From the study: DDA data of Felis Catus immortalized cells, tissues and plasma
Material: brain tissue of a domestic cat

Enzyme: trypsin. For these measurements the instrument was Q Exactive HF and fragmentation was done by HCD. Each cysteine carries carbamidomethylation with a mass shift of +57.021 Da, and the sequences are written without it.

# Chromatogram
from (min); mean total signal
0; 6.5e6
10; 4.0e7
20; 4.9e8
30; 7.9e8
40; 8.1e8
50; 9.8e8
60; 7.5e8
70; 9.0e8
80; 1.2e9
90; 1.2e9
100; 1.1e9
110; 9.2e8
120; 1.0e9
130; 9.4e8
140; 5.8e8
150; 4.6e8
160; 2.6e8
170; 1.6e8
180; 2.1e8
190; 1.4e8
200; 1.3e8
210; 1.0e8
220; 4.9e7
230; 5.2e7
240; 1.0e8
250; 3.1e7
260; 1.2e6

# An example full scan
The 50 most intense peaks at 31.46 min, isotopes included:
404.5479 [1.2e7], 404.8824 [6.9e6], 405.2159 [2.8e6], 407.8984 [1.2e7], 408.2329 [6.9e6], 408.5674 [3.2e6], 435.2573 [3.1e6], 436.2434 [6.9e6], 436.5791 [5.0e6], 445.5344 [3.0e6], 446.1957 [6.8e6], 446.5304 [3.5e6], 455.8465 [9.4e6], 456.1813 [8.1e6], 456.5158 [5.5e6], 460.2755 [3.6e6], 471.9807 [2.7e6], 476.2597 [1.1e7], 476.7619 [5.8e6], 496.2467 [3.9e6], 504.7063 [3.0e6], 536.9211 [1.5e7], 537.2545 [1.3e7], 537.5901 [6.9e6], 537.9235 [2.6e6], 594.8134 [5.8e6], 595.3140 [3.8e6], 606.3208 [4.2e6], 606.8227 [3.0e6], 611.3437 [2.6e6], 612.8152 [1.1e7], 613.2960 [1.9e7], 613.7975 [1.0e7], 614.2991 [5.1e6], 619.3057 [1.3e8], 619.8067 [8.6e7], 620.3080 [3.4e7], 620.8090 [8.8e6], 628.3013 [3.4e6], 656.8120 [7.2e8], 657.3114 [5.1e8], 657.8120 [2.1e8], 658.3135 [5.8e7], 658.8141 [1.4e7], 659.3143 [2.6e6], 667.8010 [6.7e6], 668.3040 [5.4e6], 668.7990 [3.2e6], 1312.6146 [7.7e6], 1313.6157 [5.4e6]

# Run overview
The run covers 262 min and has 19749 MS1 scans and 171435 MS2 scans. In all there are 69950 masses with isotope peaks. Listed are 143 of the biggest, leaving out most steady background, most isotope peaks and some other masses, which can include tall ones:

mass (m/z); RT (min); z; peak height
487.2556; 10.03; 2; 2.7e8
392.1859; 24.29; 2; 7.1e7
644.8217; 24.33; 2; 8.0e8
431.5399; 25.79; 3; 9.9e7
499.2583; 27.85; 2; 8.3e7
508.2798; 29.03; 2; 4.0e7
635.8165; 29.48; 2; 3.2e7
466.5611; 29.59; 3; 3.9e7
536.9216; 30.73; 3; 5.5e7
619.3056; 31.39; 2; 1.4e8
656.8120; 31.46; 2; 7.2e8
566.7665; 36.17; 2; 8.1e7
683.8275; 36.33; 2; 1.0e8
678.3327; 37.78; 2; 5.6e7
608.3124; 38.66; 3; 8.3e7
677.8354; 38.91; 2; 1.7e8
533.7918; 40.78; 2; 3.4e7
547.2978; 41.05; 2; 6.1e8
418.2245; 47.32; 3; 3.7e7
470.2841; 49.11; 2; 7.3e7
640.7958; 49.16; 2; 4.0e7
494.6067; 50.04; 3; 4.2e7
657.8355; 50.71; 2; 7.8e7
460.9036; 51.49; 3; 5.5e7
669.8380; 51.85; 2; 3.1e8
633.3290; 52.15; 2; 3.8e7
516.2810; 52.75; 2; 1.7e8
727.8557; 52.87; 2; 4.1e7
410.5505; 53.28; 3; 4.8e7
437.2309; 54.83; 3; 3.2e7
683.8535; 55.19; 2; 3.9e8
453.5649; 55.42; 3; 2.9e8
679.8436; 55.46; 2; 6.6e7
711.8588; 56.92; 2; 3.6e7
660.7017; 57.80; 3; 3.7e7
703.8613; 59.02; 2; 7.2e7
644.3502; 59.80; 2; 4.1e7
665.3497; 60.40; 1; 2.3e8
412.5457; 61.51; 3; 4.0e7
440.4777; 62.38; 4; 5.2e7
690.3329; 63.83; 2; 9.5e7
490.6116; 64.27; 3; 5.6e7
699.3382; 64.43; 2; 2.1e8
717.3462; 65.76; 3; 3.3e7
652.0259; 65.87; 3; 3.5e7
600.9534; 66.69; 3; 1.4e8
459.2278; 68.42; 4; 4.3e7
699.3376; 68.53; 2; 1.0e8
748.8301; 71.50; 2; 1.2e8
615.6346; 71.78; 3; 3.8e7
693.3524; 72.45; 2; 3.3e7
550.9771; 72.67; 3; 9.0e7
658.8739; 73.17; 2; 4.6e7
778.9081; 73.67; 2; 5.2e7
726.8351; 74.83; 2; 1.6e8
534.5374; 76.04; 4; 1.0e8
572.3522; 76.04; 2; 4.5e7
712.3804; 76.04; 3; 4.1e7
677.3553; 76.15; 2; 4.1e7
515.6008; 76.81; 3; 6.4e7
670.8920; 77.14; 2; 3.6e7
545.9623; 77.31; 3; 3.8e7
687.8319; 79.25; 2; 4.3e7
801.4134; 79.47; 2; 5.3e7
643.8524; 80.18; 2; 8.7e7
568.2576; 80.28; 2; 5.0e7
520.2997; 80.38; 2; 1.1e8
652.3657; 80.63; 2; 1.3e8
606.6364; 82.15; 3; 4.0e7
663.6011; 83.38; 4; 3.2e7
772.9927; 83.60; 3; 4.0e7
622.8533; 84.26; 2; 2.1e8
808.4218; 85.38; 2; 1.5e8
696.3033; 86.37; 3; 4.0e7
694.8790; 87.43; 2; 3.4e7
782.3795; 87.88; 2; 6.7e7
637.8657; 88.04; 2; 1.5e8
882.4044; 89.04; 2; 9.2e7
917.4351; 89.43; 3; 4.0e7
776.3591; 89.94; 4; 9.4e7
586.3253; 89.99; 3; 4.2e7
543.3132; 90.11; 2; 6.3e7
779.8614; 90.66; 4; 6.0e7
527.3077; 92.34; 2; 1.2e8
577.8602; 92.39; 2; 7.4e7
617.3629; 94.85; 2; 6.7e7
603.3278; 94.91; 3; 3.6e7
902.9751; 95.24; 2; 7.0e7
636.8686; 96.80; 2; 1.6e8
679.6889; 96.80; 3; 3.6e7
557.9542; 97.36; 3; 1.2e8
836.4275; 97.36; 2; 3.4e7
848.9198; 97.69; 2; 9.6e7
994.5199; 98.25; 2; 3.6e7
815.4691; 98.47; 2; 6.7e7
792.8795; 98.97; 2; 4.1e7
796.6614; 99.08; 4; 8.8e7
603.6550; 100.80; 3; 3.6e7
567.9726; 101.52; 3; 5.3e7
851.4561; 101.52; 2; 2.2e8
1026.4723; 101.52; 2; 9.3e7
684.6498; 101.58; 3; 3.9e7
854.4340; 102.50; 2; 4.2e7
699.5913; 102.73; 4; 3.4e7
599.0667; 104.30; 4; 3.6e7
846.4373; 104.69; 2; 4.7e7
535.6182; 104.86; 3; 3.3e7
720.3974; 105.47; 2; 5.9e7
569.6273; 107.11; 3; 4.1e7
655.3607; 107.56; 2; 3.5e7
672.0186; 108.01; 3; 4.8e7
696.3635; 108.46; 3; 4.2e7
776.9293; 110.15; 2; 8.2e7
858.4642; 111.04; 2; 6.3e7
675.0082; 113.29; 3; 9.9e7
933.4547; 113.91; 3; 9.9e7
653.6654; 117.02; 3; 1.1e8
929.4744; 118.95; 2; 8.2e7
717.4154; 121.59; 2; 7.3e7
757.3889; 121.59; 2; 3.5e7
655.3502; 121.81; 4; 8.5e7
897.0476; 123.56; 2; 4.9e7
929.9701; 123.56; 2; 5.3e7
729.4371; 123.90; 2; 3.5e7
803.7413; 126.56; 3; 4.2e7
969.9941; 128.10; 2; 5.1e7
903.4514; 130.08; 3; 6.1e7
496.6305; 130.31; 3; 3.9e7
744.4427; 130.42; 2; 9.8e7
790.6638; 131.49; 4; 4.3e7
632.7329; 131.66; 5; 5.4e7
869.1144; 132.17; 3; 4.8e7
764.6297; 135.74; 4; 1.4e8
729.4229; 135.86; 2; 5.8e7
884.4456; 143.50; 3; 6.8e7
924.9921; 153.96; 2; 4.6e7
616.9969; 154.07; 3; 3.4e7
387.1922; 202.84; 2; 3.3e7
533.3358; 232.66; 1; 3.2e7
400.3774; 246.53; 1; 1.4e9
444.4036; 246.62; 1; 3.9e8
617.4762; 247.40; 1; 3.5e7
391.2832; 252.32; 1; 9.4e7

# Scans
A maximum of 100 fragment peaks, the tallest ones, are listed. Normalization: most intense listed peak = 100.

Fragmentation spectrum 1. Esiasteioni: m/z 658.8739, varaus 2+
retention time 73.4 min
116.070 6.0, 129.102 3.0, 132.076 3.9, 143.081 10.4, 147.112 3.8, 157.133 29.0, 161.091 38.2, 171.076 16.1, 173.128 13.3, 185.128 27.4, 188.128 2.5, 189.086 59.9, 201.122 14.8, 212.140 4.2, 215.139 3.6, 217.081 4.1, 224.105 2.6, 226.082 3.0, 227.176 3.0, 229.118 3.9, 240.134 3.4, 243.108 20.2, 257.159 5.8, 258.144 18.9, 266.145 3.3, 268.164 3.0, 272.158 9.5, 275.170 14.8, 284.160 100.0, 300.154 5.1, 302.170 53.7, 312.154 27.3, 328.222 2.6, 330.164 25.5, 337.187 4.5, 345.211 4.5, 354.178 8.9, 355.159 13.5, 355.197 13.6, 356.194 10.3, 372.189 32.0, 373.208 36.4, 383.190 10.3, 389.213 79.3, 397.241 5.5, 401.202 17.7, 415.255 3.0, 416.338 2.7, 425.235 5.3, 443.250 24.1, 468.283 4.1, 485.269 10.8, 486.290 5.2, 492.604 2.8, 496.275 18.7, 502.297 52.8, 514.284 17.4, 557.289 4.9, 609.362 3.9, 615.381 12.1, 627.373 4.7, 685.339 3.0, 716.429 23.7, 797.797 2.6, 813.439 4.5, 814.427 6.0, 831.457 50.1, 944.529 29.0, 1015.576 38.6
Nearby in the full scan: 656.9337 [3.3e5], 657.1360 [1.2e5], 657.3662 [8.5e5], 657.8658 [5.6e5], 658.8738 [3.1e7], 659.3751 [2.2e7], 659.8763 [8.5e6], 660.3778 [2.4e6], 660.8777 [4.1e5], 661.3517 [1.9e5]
Plausible peptides:
#1 TSIAIDTIINQK - 0.99
Source protein: ATP synthase subunit alpha (ATP5F1A, A0ABI7YD11)
Assigned peaks: y1-H2O (129.102); y1 (147.112); internal IA-CO (157.133); a2 (161.091); b2-H2O (171.076); internal SI-CO (173.128); internal IA (185.128); b2 (189.086); internal SI (201.122); internal TI (215.139); internal DT (217.081); internal II (227.176); internal ID (229.118); internal NQ (243.108); y2-H2O (257.159); y2-NH3 (258.144); internal SIA (272.158); y2 (275.170); b3-H2O (284.160); internal AID (300.154); b3 (302.170); internal IDT-H2O (312.154); internal TII (328.222); internal IDT (330.164); a4 (345.211); b4-H2O (355.197); internal INQ (356.194); y3-NH3 (372.189); b4 (373.208); y3 (389.213); internal AIDT (401.202); internal IDTI (443.250); b5-H2O (468.283); y4-NH3 (485.269); b5 (486.290); y4 (502.297); y5 (615.381); y6 (716.429); y7-H2O (813.439); y7-NH3 (814.427); y7 (831.457); y8 (944.529); y9 (1015.576)

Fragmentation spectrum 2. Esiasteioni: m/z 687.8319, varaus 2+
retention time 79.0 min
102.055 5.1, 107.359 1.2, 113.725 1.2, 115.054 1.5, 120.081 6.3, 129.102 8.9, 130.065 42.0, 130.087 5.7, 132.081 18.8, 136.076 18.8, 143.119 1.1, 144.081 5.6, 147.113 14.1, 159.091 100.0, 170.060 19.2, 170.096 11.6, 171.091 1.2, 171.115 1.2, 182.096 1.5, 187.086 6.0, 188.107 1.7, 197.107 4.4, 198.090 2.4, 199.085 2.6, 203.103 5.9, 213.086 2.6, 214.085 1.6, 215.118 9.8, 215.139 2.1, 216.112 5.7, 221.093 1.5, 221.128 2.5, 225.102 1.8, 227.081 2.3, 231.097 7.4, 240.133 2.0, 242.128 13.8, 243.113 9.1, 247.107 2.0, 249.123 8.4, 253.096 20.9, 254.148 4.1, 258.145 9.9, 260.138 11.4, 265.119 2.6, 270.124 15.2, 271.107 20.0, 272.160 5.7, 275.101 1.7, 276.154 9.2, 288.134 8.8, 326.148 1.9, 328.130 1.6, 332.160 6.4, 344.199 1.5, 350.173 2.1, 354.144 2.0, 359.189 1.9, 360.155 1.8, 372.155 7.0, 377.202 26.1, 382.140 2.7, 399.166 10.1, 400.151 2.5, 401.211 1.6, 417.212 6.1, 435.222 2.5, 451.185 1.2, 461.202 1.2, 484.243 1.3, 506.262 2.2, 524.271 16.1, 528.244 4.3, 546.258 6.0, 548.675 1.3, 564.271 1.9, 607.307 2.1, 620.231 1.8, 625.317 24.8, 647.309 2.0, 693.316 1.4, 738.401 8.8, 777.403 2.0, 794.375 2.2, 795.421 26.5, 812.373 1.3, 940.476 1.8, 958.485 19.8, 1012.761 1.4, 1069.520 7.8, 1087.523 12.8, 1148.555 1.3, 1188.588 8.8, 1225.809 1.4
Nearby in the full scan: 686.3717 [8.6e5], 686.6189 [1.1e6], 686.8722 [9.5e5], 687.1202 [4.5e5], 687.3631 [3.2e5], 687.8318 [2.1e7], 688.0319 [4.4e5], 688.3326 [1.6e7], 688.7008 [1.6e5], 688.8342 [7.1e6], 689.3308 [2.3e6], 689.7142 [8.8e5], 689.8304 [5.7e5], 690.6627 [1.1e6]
Plausible peptides:
#1 WTEYGLTFTEK - 0.99
Source protein: Non-selective voltage-gated ion channel VDAC1 (VDAC2, A0ABI8A0Q6)
Assigned peaks: imm E (102.055); imm F (120.081); y1-H2O (129.102); y1-NH3 (130.087); imm Y (136.076); y1 (147.113); imm W (159.091); internal TE-CO (203.103); internal TE-H2O (213.086); internal LT (215.139); internal YG (221.093); internal TF-CO (221.128); internal TE (231.097); internal TF (249.123); internal GLT-H2O (254.148); y2-H2O (258.145); a2 (260.138); b2-H2O (270.124); internal GLT (272.160); y2 (276.154); b2 (288.134); y3-H2O (359.189); y3 (377.202); b3-H2O (399.166); internal YGLT (435.222); y4-H2O (506.262); y4 (524.271); y5-H2O (607.307); y5 (625.317); y6 (738.401); y7-H2O (777.403); y7 (795.421); y8-H2O (940.476); y8 (958.485); y9-H2O (1069.520); y9 (1087.523); y10 (1188.588)

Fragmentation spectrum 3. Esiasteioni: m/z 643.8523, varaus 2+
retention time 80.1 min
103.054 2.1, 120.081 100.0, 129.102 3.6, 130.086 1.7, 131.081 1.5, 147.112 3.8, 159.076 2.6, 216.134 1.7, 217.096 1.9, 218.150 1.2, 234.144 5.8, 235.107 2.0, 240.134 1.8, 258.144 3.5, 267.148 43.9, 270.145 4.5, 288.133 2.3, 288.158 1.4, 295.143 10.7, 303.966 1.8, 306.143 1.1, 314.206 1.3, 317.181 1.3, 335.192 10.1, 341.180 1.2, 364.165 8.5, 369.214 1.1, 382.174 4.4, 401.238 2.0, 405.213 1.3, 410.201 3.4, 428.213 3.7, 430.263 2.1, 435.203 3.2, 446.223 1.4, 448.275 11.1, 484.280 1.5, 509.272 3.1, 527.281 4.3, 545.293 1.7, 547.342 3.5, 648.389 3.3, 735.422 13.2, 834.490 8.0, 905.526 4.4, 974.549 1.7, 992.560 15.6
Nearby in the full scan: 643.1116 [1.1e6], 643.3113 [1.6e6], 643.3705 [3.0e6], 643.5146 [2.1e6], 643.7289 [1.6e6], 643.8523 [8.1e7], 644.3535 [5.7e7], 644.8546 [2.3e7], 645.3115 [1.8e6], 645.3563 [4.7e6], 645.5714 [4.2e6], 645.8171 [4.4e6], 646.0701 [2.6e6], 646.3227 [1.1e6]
Plausible peptides:
#1 FFSAVSTVLTSK - 0.99
Source protein: Hemoglobin subunit alpha (HBA, P07405) (or a close relative)
Assigned peaks: imm F (120.081); y1-H2O (129.102); y1-NH3 (130.086); internal SA-CO (131.081); y1 (147.112); internal SA (159.076); y2-H2O (216.134); internal FS-H2O (217.096); y2 (234.144); internal FS (235.107); internal SAV-H2O (240.134); internal SAV (258.144); a2 (267.148); internal FSA-H2O (288.133); b2 (295.143); internal FSA (306.143); internal TVL (314.206); y3-H2O (317.181); y3 (335.192); b3-H2O (364.165); b3 (382.174); internal STVL (401.238); internal FSAV (405.213); y4-H2O (430.263); b4-H2O (435.203); y4 (448.275); y5 (547.342); y6 (648.389); y7 (735.422); y8 (834.490); y9 (905.526); y10-H2O (974.549); y10 (992.560)

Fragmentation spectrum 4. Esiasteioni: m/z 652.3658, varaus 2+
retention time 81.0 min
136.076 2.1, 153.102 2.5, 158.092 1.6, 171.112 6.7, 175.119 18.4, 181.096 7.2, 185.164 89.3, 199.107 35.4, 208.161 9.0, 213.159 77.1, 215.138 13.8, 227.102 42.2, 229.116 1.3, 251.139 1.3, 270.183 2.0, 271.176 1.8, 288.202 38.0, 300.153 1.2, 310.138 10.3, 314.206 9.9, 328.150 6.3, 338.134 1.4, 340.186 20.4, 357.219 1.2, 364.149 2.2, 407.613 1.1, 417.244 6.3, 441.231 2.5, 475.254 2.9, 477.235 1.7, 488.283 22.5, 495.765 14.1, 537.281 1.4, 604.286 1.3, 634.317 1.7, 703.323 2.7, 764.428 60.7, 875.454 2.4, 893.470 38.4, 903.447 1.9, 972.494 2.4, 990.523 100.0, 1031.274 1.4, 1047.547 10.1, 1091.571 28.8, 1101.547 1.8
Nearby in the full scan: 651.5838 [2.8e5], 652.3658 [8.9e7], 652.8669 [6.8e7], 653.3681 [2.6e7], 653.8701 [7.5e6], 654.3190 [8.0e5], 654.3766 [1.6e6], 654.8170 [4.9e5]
Plausible peptides:
#1 VLTPELYAELR - 0.99
Source protein: Creatine kinase B-type (CKB, A0ABI7XBY7)
Assigned peaks: imm Y (136.076); y1-NH3 (158.092); internal TP-CO (171.112); y1 (175.119); internal TP-H2O (181.096); a2 (185.164); internal TP (199.107); b2 (213.159); internal LT (215.138); internal PE (227.102); y2-NH3 (271.176); y2 (288.202); internal TPE-H2O (310.138); b3 (314.206); internal TPE (328.150); internal PEL (340.186); internal YAE (364.149); y3 (417.244); internal LTPE (441.231); internal ELYA (477.235); y4 (488.283); y8(2+) (495.765); y9-H2O(2+) (537.281); y5-NH3 (634.317); internal PELYAE (703.323); y6 (764.428); y7-H2O (875.454); y7 (893.470); y8 (990.523); y9 (1091.571)

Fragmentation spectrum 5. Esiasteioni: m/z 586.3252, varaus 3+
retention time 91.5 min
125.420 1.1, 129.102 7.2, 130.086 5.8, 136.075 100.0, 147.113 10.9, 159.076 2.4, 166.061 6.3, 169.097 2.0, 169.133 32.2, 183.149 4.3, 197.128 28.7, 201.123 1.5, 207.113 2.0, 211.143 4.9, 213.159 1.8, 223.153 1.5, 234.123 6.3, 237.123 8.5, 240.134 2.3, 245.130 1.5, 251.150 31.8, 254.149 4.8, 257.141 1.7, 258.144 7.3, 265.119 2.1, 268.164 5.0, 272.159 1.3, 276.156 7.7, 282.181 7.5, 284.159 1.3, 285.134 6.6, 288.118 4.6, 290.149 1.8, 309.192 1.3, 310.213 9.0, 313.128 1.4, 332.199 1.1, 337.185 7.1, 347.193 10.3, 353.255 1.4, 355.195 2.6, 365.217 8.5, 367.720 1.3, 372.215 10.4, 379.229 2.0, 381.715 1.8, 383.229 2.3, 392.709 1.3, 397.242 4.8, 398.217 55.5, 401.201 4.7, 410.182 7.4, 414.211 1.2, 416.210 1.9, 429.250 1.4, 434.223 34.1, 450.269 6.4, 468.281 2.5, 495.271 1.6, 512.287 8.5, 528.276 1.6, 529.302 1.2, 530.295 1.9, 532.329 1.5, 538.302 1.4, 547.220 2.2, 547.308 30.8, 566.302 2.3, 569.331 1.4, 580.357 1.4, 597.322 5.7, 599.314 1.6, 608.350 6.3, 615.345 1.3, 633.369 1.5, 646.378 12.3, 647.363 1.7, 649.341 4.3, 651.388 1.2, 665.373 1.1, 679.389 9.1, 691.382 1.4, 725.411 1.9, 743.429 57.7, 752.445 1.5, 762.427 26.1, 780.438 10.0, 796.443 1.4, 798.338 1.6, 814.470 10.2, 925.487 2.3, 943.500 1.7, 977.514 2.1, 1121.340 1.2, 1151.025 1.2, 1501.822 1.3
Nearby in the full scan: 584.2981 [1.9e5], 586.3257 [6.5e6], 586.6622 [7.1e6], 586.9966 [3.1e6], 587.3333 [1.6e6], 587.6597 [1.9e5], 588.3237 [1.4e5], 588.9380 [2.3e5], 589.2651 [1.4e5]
Plausible peptides:
#1 IHFPLATYAPVISAEK - 0.99
Source protein: Tubulin alpha chain (TUBA4A, A0ABI8A487)
Assigned peaks: y1-H2O (129.102); y1-NH3 (130.086); imm Y (136.075); y1 (147.113); internal SA (159.076); internal AP (169.097); internal PV-CO (169.133); internal PL-CO (183.149); internal PV (197.128); internal IS (201.123); internal PL (211.143); internal VI (213.159); a2 (223.153); internal TY-CO (237.123); internal FP (245.130); b2 (251.150); internal ISA-H2O (254.149); internal HF-CO (257.141); y2-H2O (258.144); internal TY (265.119); internal APV (268.164); internal ISA (272.159); y2 (276.156); internal PLA (282.181); internal HF (285.134); internal SAE (288.118); internal PVI (310.213); y3 (347.193); y7(2+) (372.215); b7-H2O(2+) (381.715); internal PLAT (383.229); internal PVIS (397.242); b3 (398.217); internal ISAE (401.201); y4-H2O (416.210); internal FPLA (429.250); y4 (434.223); internal PVISA (468.281); b4 (495.271); y5-H2O (529.302); y5 (547.308); y11-H2O(2+) (566.302); a5 (580.357); internal PVISAE (597.322); b5 (608.350); y6 (646.378); b6 (679.389); y7-H2O (725.411); y7 (743.429); a7 (752.445); b7-H2O (762.427); b7 (780.438); y8-H2O (796.443); y8 (814.470); b8-H2O (925.487); b8 (943.500); y9 (977.514)

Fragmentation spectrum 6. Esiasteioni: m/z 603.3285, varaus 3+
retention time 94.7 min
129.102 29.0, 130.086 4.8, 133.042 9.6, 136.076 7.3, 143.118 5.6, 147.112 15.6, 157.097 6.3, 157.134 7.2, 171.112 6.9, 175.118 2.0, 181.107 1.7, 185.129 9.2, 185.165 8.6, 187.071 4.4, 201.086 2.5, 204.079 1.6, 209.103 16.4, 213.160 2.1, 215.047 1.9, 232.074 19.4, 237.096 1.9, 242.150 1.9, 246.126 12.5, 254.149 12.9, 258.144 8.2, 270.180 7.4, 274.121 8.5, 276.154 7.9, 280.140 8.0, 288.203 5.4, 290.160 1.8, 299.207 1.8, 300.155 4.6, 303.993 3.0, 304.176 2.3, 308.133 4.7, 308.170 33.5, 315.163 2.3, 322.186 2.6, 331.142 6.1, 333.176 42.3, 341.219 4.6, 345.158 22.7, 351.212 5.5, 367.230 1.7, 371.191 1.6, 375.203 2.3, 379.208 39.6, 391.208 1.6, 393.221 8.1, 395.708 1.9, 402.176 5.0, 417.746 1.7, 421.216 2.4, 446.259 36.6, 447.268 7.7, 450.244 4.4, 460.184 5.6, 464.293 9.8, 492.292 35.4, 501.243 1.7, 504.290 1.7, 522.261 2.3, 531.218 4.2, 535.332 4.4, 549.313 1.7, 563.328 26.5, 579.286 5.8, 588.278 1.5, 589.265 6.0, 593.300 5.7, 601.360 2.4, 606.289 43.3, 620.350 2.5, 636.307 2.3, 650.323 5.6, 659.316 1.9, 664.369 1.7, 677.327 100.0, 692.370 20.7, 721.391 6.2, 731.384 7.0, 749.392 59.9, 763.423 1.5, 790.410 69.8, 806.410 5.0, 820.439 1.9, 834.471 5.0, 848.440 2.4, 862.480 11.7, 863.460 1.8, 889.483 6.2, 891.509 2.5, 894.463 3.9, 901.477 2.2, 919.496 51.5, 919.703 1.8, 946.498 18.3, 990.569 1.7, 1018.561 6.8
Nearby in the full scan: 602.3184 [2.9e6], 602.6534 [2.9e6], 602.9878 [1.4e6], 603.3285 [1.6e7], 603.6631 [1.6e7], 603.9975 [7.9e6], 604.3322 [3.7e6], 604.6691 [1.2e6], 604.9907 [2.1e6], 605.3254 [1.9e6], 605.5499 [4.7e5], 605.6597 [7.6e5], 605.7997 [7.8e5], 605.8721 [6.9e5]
Plausible peptides:
#1 VAHALAEGLGVIACIGEK - 0.99
Source protein: Triosephosphate isomerase (USP5, A0ABI7XRR2)
Assigned peaks: y1-H2O (129.102); y1-NH3 (130.086); imm C(cam) (133.042); a2 (143.118); y1 (147.112); internal GV (157.097); internal AL-CO (157.134); b2 (171.112); internal AH-CO (181.107); internal AL (185.129); internal VI-CO (185.165); internal EG (187.071); internal AE (201.086); internal AC-CO (204.079); internal AH (209.103); internal VI (213.160); internal AC (232.074); internal CI-CO (246.126); y2-H2O (258.144); internal LGV (270.180); internal CI (274.121); y2 (276.154); internal AHA (280.140); b3-H2O (290.160); internal EGL (300.155); b3 (308.170); y3-H2O (315.163); internal HAL (322.186); internal CIG (331.142); y3 (333.176); internal GVIA (341.219); internal IAC (345.158); a4 (351.212); internal LAEG (371.191); b8(2+) (375.203); b4 (379.208); internal AHAL (393.221); y7(2+) (395.708); internal ACIG (402.176); y4 (446.259); internal CIGE (460.184); a5 (464.293); b5 (492.292); a6 (535.332); b6 (563.328); y5-H2O (588.278); y5-NH3 (589.265); y5 (606.289); y6-H2O (659.316); y6 (677.327); b7 (692.370); a8 (721.391); b8-H2O (731.384); b8 (749.392); y7 (790.410); b9 (862.480); y8 (889.483); b10-H2O (901.477); b10 (919.496); y9 (946.498); a11 (990.569); b11 (1018.561)

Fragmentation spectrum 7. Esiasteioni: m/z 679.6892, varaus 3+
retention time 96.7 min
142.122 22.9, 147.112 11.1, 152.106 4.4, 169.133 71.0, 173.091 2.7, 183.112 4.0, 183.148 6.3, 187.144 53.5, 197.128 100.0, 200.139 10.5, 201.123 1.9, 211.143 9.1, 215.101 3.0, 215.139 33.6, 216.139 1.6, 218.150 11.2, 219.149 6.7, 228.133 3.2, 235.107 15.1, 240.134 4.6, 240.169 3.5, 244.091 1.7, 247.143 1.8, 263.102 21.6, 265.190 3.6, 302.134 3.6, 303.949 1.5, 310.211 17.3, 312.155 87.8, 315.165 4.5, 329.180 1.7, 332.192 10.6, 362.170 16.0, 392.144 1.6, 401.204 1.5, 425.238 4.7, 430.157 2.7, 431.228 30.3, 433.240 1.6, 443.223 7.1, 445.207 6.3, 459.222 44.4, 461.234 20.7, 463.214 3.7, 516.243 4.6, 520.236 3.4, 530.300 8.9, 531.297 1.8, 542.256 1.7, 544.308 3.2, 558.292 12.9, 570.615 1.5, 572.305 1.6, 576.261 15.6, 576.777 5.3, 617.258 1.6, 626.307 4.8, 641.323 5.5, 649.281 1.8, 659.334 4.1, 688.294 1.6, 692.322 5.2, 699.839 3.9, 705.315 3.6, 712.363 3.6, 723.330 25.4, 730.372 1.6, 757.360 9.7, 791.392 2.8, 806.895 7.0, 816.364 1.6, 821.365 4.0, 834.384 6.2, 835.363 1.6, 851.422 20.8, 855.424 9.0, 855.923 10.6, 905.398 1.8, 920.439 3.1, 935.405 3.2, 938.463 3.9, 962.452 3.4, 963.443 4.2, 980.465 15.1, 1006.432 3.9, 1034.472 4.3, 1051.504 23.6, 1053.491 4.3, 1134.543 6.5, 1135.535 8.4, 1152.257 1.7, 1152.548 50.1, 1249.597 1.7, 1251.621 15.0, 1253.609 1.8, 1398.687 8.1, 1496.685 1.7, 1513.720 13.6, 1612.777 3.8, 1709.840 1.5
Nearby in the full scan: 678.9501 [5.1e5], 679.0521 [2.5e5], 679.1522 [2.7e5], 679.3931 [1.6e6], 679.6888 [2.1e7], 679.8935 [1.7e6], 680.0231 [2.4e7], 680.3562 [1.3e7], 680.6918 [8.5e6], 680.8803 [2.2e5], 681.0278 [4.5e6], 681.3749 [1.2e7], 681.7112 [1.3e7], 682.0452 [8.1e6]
Plausible peptides:
#1 ITLPVDFVTAEKFDENAK - 0.99
Source protein: Phosphoglycerate kinase (PGK1, A0ABI7VS79)
Assigned peaks: y1 (147.112); internal TA (173.091); internal LP-CO (183.148); a2 (187.144); b2-H2O (197.128); y2-H2O (200.139); y2-NH3 (201.123); internal LP (211.143); internal VD (215.101); b2 (215.139); y2 (218.150); internal FV-CO (219.149); internal DF-CO (235.107); internal EN (244.091); internal FV (247.143); internal DF (263.102); internal TAE (302.134); b3-H2O (310.211); internal PVD (312.155); y3-NH3 (315.165); internal AEK (329.180); y3 (332.192); y6(2+) (362.170); internal FDE (392.144); internal VTAE (401.204); internal LPVD (425.238); internal DENA (430.157); y4-H2O (443.223); internal PVDF (459.222); y4 (461.234); internal EKFD (520.236); internal PVDFV (558.292); y15(3+) (570.615); y5 (576.261); y10(2+) (576.777); y11(2+) (626.307); internal PVDFVT (659.334); y12(2+) (699.839); y6-H2O (705.315); y6 (723.330); y13(2+) (757.360); y14(2+) (806.895); y7 (851.422); y15(2+) (855.424); y15(2+) 13C (855.923); y8-H2O (962.452); y8-NH3 (963.443); y8 (980.465); y9-NH3 (1034.472); y9 (1051.504); y10-H2O (1134.543); y10-NH3 (1135.535); y10 (1152.548); y11 (1251.621); y12 (1398.687); y13-NH3 (1496.685); y13 (1513.720); y14 (1612.777); y15 (1709.840)

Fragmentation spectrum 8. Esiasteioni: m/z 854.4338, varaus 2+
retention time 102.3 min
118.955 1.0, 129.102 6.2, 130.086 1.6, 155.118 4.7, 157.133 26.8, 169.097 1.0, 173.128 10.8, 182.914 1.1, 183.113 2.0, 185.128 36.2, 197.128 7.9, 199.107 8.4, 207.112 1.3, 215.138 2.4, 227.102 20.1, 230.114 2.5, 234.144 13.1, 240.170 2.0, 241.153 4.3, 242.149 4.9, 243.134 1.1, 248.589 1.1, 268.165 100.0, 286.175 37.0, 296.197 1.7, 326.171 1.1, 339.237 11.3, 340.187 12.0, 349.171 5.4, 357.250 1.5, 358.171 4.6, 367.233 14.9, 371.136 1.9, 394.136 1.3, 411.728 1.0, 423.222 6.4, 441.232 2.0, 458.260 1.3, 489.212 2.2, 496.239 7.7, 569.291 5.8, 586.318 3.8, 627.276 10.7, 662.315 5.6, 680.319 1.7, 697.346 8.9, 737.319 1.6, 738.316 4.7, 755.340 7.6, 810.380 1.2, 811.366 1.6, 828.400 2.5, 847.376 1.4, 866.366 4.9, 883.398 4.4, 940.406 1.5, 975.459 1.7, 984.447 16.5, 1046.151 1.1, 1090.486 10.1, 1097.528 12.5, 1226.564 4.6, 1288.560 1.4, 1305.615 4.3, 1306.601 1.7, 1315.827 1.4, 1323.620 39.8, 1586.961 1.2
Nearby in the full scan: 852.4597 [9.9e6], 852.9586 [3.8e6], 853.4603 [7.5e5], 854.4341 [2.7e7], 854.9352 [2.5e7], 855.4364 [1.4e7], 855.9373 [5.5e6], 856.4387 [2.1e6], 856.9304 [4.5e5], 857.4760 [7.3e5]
Plausible peptides:
#1 ALTVPELTQQMFDSK - 0.99
Source protein: Tubulin beta chain (TUBB2B, M3WL14)
Assigned peaks: y1-H2O (129.102); y1-NH3 (130.086); a2 (157.133); b2 (185.128); internal VP (197.128); internal PE-CO (199.107); internal LT (215.138); internal PE (227.102); internal TQ (230.114); y2 (234.144); internal EL (243.134); b3-H2O (268.165); b3 (286.175); internal VPE (326.171); internal PEL (340.187); y3 (349.171); internal TQQ (358.171); b4-H2O (367.233); internal PELT (441.232); internal TQQM (489.212); y4 (496.239); internal PELTQ (569.291); y5 (627.276); y11(2+) (662.315); internal PELTQQ (697.346); y6-H2O (737.319); y6-NH3 (738.316); y6 (755.340); y7-NH3 (866.366); y7 (883.398); y8 (984.447); y9 (1097.528); y10 (1226.564); y11-H2O (1305.615); y11-NH3 (1306.601); y11 (1323.620)

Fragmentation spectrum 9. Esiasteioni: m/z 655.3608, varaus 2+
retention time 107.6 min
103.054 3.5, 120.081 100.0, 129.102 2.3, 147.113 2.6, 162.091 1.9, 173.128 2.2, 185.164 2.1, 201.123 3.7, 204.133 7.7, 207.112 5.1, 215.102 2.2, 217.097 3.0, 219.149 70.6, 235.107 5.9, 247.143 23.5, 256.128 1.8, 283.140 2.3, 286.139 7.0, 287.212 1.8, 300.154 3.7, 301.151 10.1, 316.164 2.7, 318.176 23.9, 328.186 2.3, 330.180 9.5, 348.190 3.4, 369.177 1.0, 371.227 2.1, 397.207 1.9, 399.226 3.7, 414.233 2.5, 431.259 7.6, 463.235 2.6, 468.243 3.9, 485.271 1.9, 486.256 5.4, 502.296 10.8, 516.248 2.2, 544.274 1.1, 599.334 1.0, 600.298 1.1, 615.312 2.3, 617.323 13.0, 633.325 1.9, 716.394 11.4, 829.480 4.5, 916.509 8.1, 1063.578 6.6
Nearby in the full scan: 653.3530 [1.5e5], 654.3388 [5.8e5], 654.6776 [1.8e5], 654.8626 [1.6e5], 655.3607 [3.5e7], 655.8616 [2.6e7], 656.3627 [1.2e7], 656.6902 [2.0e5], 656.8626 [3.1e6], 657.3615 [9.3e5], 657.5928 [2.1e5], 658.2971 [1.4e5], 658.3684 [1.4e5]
Plausible peptides:
#1 FVFSLVDAINGK - 0.99
Source protein: Malate dehydrogenase, mitochondrial (MDH2, K0J107)
Assigned peaks: imm F (120.081); y1-H2O (129.102); y1 (147.113); internal SL-CO (173.128); internal SL (201.123); y2 (204.133); internal FS-CO (207.112); internal VD (215.102); internal FS-H2O (217.097); a2 (219.149); internal FS (235.107); b2 (247.143); internal VDA (286.139); internal DAI (300.154); y3-NH3 (301.151); y3 (318.176); internal LVD (328.186); internal FSL-H2O (330.180); internal FSL (348.190); internal LVDA (399.226); y4-NH3 (414.233); y4 (431.259); b4-H2O (463.235); y5-NH3 (485.271); y5 (502.296); y6-NH3 (600.298); y6 (617.323); y7 (716.394); y8 (829.480); y9 (916.509); y10 (1063.578)

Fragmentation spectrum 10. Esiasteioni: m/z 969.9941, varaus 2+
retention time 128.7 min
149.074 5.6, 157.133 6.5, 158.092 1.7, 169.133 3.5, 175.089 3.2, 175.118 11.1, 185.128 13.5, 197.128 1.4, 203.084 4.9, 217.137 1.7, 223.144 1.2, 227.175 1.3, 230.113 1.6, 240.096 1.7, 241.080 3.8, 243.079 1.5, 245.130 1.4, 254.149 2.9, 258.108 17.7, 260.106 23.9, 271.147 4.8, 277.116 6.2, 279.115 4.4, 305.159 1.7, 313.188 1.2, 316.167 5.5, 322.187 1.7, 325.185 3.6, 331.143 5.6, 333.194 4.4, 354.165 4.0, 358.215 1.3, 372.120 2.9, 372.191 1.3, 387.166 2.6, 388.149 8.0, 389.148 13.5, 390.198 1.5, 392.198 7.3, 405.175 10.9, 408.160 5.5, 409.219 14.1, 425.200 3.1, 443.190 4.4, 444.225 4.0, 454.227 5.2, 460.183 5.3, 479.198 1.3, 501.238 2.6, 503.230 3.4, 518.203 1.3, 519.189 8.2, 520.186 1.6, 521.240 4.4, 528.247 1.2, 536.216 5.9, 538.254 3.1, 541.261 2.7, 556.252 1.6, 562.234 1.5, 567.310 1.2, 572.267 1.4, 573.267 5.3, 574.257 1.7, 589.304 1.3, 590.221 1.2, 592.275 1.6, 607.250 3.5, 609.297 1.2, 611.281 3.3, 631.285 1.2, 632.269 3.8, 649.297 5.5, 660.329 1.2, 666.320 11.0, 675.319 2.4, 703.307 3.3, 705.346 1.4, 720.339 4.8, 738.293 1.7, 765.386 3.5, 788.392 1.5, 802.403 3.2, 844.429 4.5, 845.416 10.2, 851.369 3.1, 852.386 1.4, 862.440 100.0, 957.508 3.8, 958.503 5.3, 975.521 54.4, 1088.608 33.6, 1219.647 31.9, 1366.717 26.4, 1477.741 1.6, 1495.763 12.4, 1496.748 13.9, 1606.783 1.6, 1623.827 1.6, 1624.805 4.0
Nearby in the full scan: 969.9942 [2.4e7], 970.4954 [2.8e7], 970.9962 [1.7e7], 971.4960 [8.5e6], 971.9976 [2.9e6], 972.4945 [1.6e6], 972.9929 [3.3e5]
Plausible peptides:
#1 LAMQEFMILPVGAESFR - 0.99
Source protein: phosphopyruvate hydratase (ENO2, A0ABI7YLD6)
Assigned peaks: a2 (157.133); y1-NH3 (158.092); internal PV-CO (169.133); internal AM-CO (175.089); y1 (175.118); b2 (185.128); internal PV (197.128); internal AM (203.084); internal MI-CO (217.137); internal IL (227.175); internal QE-CO (230.113); internal QE-H2O (240.096); internal MI (245.130); internal PVG (254.149); internal QE (258.108); internal MQ (260.106); internal EF (277.116); internal FM (279.115); y2-NH3 (305.159); b3 (316.167); y2 (322.187); internal PVGA (325.185); internal AMQ (331.143); internal MIL (358.215); internal QEF-H2O (387.166); internal MQE (389.148); internal FMI (392.198); internal QEF (405.175); internal EFM (408.160); y3 (409.219); b4 (444.225); internal PVGAE (454.227); internal AMQE (460.183); y4-NH3 (521.240); internal MQEF (536.216); y4 (538.254); internal PVGAES (541.261); b5 (573.267); y5-NH3 (592.275); y5 (609.297); y6-NH3 (649.297); y6 (666.320); b6-NH3 (703.307); b6 (720.339); y7 (765.386); y8-H2O (844.429); y8-NH3 (845.416); b7 (851.369); y8 (862.440); y9-H2O (957.508); y9-NH3 (958.503); y9 (975.521); y10 (1088.608); y11 (1219.647); y12 (1366.717); y13-H2O (1477.741); y13 (1495.763); y14-NH3 (1606.783); y14 (1623.827)

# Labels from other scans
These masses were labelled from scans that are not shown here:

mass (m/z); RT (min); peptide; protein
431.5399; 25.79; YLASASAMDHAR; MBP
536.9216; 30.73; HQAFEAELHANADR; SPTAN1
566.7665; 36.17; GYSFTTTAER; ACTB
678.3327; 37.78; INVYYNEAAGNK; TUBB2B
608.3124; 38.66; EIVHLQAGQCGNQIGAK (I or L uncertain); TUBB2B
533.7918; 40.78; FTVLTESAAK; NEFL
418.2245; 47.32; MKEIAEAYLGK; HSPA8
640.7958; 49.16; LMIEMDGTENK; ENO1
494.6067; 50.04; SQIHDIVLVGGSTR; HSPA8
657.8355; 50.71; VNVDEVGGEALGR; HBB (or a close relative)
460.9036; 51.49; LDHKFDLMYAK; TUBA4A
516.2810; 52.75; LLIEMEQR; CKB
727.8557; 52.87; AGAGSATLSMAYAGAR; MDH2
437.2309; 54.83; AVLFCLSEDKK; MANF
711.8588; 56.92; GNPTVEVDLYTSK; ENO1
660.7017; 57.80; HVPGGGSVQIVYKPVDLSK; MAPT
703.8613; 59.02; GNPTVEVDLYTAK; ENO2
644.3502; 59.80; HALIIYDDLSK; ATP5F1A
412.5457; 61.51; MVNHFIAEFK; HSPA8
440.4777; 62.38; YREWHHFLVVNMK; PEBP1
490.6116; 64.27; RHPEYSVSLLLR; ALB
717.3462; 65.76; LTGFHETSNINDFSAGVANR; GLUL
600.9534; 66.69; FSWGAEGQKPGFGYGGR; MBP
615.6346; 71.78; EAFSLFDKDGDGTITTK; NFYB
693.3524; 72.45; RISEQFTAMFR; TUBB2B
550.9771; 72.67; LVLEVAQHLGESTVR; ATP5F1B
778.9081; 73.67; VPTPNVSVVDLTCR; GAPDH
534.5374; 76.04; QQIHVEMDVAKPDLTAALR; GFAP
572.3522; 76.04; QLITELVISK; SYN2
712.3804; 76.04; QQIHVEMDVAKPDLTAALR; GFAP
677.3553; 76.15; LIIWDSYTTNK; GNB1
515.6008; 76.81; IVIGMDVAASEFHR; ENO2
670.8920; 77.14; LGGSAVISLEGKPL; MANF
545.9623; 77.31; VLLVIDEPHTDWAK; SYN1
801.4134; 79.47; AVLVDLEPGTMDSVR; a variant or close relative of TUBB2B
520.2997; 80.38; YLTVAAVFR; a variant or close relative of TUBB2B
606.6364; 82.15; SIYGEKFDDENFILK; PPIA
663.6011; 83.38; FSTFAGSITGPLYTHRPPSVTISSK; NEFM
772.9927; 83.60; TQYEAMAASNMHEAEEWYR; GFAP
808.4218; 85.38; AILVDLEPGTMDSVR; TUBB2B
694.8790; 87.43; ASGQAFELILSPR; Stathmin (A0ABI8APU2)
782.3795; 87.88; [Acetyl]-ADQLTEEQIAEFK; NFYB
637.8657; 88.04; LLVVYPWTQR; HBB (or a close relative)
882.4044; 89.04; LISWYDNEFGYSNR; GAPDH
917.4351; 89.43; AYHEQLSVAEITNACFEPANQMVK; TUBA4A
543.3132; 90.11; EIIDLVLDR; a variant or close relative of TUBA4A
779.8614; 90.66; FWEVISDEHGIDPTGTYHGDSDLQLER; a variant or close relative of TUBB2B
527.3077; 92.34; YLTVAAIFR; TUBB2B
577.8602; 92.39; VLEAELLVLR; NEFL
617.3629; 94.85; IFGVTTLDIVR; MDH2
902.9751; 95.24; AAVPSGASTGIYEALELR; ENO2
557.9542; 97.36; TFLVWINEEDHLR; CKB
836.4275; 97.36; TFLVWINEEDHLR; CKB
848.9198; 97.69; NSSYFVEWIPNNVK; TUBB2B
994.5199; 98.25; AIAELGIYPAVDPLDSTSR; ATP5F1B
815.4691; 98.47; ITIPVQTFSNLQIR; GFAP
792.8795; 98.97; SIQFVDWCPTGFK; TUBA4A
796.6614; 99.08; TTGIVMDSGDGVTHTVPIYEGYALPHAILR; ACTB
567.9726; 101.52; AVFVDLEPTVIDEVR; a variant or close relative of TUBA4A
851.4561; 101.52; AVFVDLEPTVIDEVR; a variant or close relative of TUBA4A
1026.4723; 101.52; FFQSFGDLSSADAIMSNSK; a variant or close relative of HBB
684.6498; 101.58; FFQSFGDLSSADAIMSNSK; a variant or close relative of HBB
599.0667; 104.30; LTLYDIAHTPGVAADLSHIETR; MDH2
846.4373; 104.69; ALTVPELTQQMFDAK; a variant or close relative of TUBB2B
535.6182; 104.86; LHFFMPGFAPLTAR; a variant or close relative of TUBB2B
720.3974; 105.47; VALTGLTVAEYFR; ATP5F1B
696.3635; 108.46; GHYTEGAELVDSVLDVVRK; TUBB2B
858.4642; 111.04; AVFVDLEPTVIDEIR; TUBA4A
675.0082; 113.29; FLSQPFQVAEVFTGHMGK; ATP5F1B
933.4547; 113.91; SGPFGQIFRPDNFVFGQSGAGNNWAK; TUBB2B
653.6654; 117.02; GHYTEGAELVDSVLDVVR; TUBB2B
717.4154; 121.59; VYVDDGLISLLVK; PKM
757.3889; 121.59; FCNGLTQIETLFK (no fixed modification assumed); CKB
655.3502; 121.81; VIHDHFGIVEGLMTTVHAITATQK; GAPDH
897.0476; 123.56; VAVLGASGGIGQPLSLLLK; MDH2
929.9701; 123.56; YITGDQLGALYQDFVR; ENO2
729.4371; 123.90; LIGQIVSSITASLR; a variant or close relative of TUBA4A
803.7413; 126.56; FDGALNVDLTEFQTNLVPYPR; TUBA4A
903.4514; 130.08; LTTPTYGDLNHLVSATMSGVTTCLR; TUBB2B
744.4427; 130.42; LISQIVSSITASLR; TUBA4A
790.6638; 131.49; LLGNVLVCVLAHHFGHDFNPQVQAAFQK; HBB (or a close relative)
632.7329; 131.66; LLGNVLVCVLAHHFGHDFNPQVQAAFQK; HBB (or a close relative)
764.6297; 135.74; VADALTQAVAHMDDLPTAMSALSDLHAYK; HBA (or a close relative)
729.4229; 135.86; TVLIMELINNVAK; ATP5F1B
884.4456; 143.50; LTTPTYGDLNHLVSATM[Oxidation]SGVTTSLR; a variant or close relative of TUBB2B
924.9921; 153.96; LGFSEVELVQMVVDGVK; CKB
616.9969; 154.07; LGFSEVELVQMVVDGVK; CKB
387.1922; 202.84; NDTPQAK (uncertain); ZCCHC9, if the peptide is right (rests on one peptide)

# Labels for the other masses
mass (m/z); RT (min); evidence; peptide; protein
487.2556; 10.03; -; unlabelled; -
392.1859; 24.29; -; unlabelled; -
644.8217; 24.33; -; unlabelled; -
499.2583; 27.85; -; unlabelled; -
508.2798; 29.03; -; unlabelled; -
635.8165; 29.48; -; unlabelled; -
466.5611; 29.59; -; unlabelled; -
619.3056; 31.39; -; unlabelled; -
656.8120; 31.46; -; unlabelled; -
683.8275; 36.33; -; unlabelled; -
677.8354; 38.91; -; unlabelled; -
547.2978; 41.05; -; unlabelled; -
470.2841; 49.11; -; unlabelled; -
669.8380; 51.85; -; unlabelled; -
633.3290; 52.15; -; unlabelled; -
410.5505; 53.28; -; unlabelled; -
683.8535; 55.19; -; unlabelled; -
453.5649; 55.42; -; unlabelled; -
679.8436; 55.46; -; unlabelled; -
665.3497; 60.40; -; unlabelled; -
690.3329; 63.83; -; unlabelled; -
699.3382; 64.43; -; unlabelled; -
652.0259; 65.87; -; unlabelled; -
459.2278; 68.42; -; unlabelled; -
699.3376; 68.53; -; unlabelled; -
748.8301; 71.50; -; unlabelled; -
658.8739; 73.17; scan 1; TSIAIDTIINQK; ATP5F1A
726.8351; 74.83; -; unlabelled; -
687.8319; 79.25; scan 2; WTEYGLTFTEK; VDAC2
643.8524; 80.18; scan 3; FFSAVSTVLTSK; HBA (or a close relative)
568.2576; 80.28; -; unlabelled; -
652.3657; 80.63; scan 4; VLTPELYAELR; CKB
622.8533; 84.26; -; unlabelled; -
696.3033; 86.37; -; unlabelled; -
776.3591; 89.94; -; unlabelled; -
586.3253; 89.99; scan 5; IHFPLATYAPVISAEK; TUBA4A
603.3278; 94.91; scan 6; VAHALAEGLGVIACIGEK; USP5
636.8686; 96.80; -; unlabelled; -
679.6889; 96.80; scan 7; ITLPVDFVTAEKFDENAK; PGK1
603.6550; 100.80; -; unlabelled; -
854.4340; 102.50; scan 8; ALTVPELTQQMFDSK; TUBB2B
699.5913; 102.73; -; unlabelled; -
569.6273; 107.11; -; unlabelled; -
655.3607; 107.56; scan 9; FVFSLVDAINGK; MDH2
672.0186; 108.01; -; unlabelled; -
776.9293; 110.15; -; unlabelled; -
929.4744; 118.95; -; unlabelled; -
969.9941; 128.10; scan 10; LAMQEFMILPVGAESFR; ENO2
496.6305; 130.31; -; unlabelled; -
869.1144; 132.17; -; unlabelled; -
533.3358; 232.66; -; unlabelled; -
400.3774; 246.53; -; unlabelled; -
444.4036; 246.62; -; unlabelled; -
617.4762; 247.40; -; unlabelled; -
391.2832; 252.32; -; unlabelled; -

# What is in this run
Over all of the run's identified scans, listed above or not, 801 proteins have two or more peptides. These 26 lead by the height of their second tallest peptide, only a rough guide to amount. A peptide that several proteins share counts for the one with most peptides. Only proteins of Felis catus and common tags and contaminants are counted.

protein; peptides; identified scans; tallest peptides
Tubulin beta chain (TUBB2B, M3WL14); 53; 220; 2.5e8 1.5e8 1.2e8
Creatine kinase B-type (CKB, A0ABI7XBY7); 20; 197; 1.7e8 1.3e8 1.2e8
Myelin basic protein (MBP, A0ABI7VTS4); 6; 29; 1.4e8 9.9e7 6.3e7
Tubulin alpha chain (TUBA4A, A0ABI8A487); 38; 239; 2.2e8 9.8e7 6.3e7
Hemoglobin subunit beta-A/B (HBB, P07412); 16; 55; 1.5e8 9.4e7 9.3e7
Glyceraldehyde-3-phosphate dehydrogenase (GAPDH, Q9N2D5); 20; 98; 1.2e8 9.2e7 8.5e7
ATP synthase subunit beta (ATP5F1B, A0ABI7XJT4); 26; 95; 9.9e7 9.0e7 5.9e7
Hemoglobin subunit alpha (HBA, P07405); 8; 31; 1.4e8 8.7e7 7.1e7
Actin, cytoplasmic 1 (ACTB, A0ABI7WIJ4); 22; 68; 8.8e7 8.1e7 6.5e7
phosphopyruvate hydratase (ENO2, A0ABI7YLD6); 21; 211; 7.2e7 7.0e7 6.4e7
Dihydropyrimidinase-related protein 2 (DPYSL2, A0ABI7XY36); 35; 165; 1.6e8 7.0e7 4.6e7
Glial fibrillary acidic protein (GFAP, A0ABI7WV05); 36; 159; 1.0e8 6.7e7 4.0e7
Neurofilament light polypeptide (NEFL, A0ABI7YWN3); 27; 134; 7.4e7 6.0e7 3.4e7
Malate dehydrogenase, mitochondrial (MDH2, K0J107); 18; 47; 6.7e7 4.9e7 4.1e7
ATP synthase subunit alpha (ATP5F1A, A0ABI7YD11); 21; 94; 5.1e7 4.6e7 4.1e7
Heat shock protein family A (Hsp70) member 8 (HSPA8, A0ABI7YYV4); 29; 63; 4.2e7 4.0e7 3.7e7
EF-hand domain-containing protein (NFYB, A0ABI7X5G1); 8; 23; 6.7e7 3.8e7 3.1e7
phosphopyruvate hydratase (ENO1, A0ABI8AHC4); 18; 118; 4.0e7 3.6e7 3.0e7
Triosephosphate isomerase (USP5, A0ABI7XRR2); 21; 42; 3.7e7 3.6e7 3.0e7
ADF-H domain-containing protein (MANF, A0ABI7ZQ15); 12; 50; 3.6e7 3.2e7 2.3e7
Phosphatidylethanolamine-binding protein 1 (PEBP1, A0ABI7Z938); 8; 22; 5.2e7 3.1e7 2.6e7
Beta-synuclein (SNCB, A0ABI7ZH18); 4; 11; 3.1e7 2.9e7 1.6e7
Neurofilament medium polypeptide (NEFM, A0ABI7YX24); 19; 39; 3.2e7 2.8e7 2.0e7
G protein subunit beta 1 (GNB1, A0ABI8AFA2); 13; 37; 4.1e7 2.8e7 2.4e7
Ubiquitin carboxyl-terminal hydrolase (UCHL1, A0ABI7ZPN9); 13; 30; 3.1e7 2.8e7 1.8e7
Non-selective voltage-gated ion channel VDAC1 (VDAC2, A0ABI8A0Q6); 17; 54; 4.3e7 2.7e7 2.2e7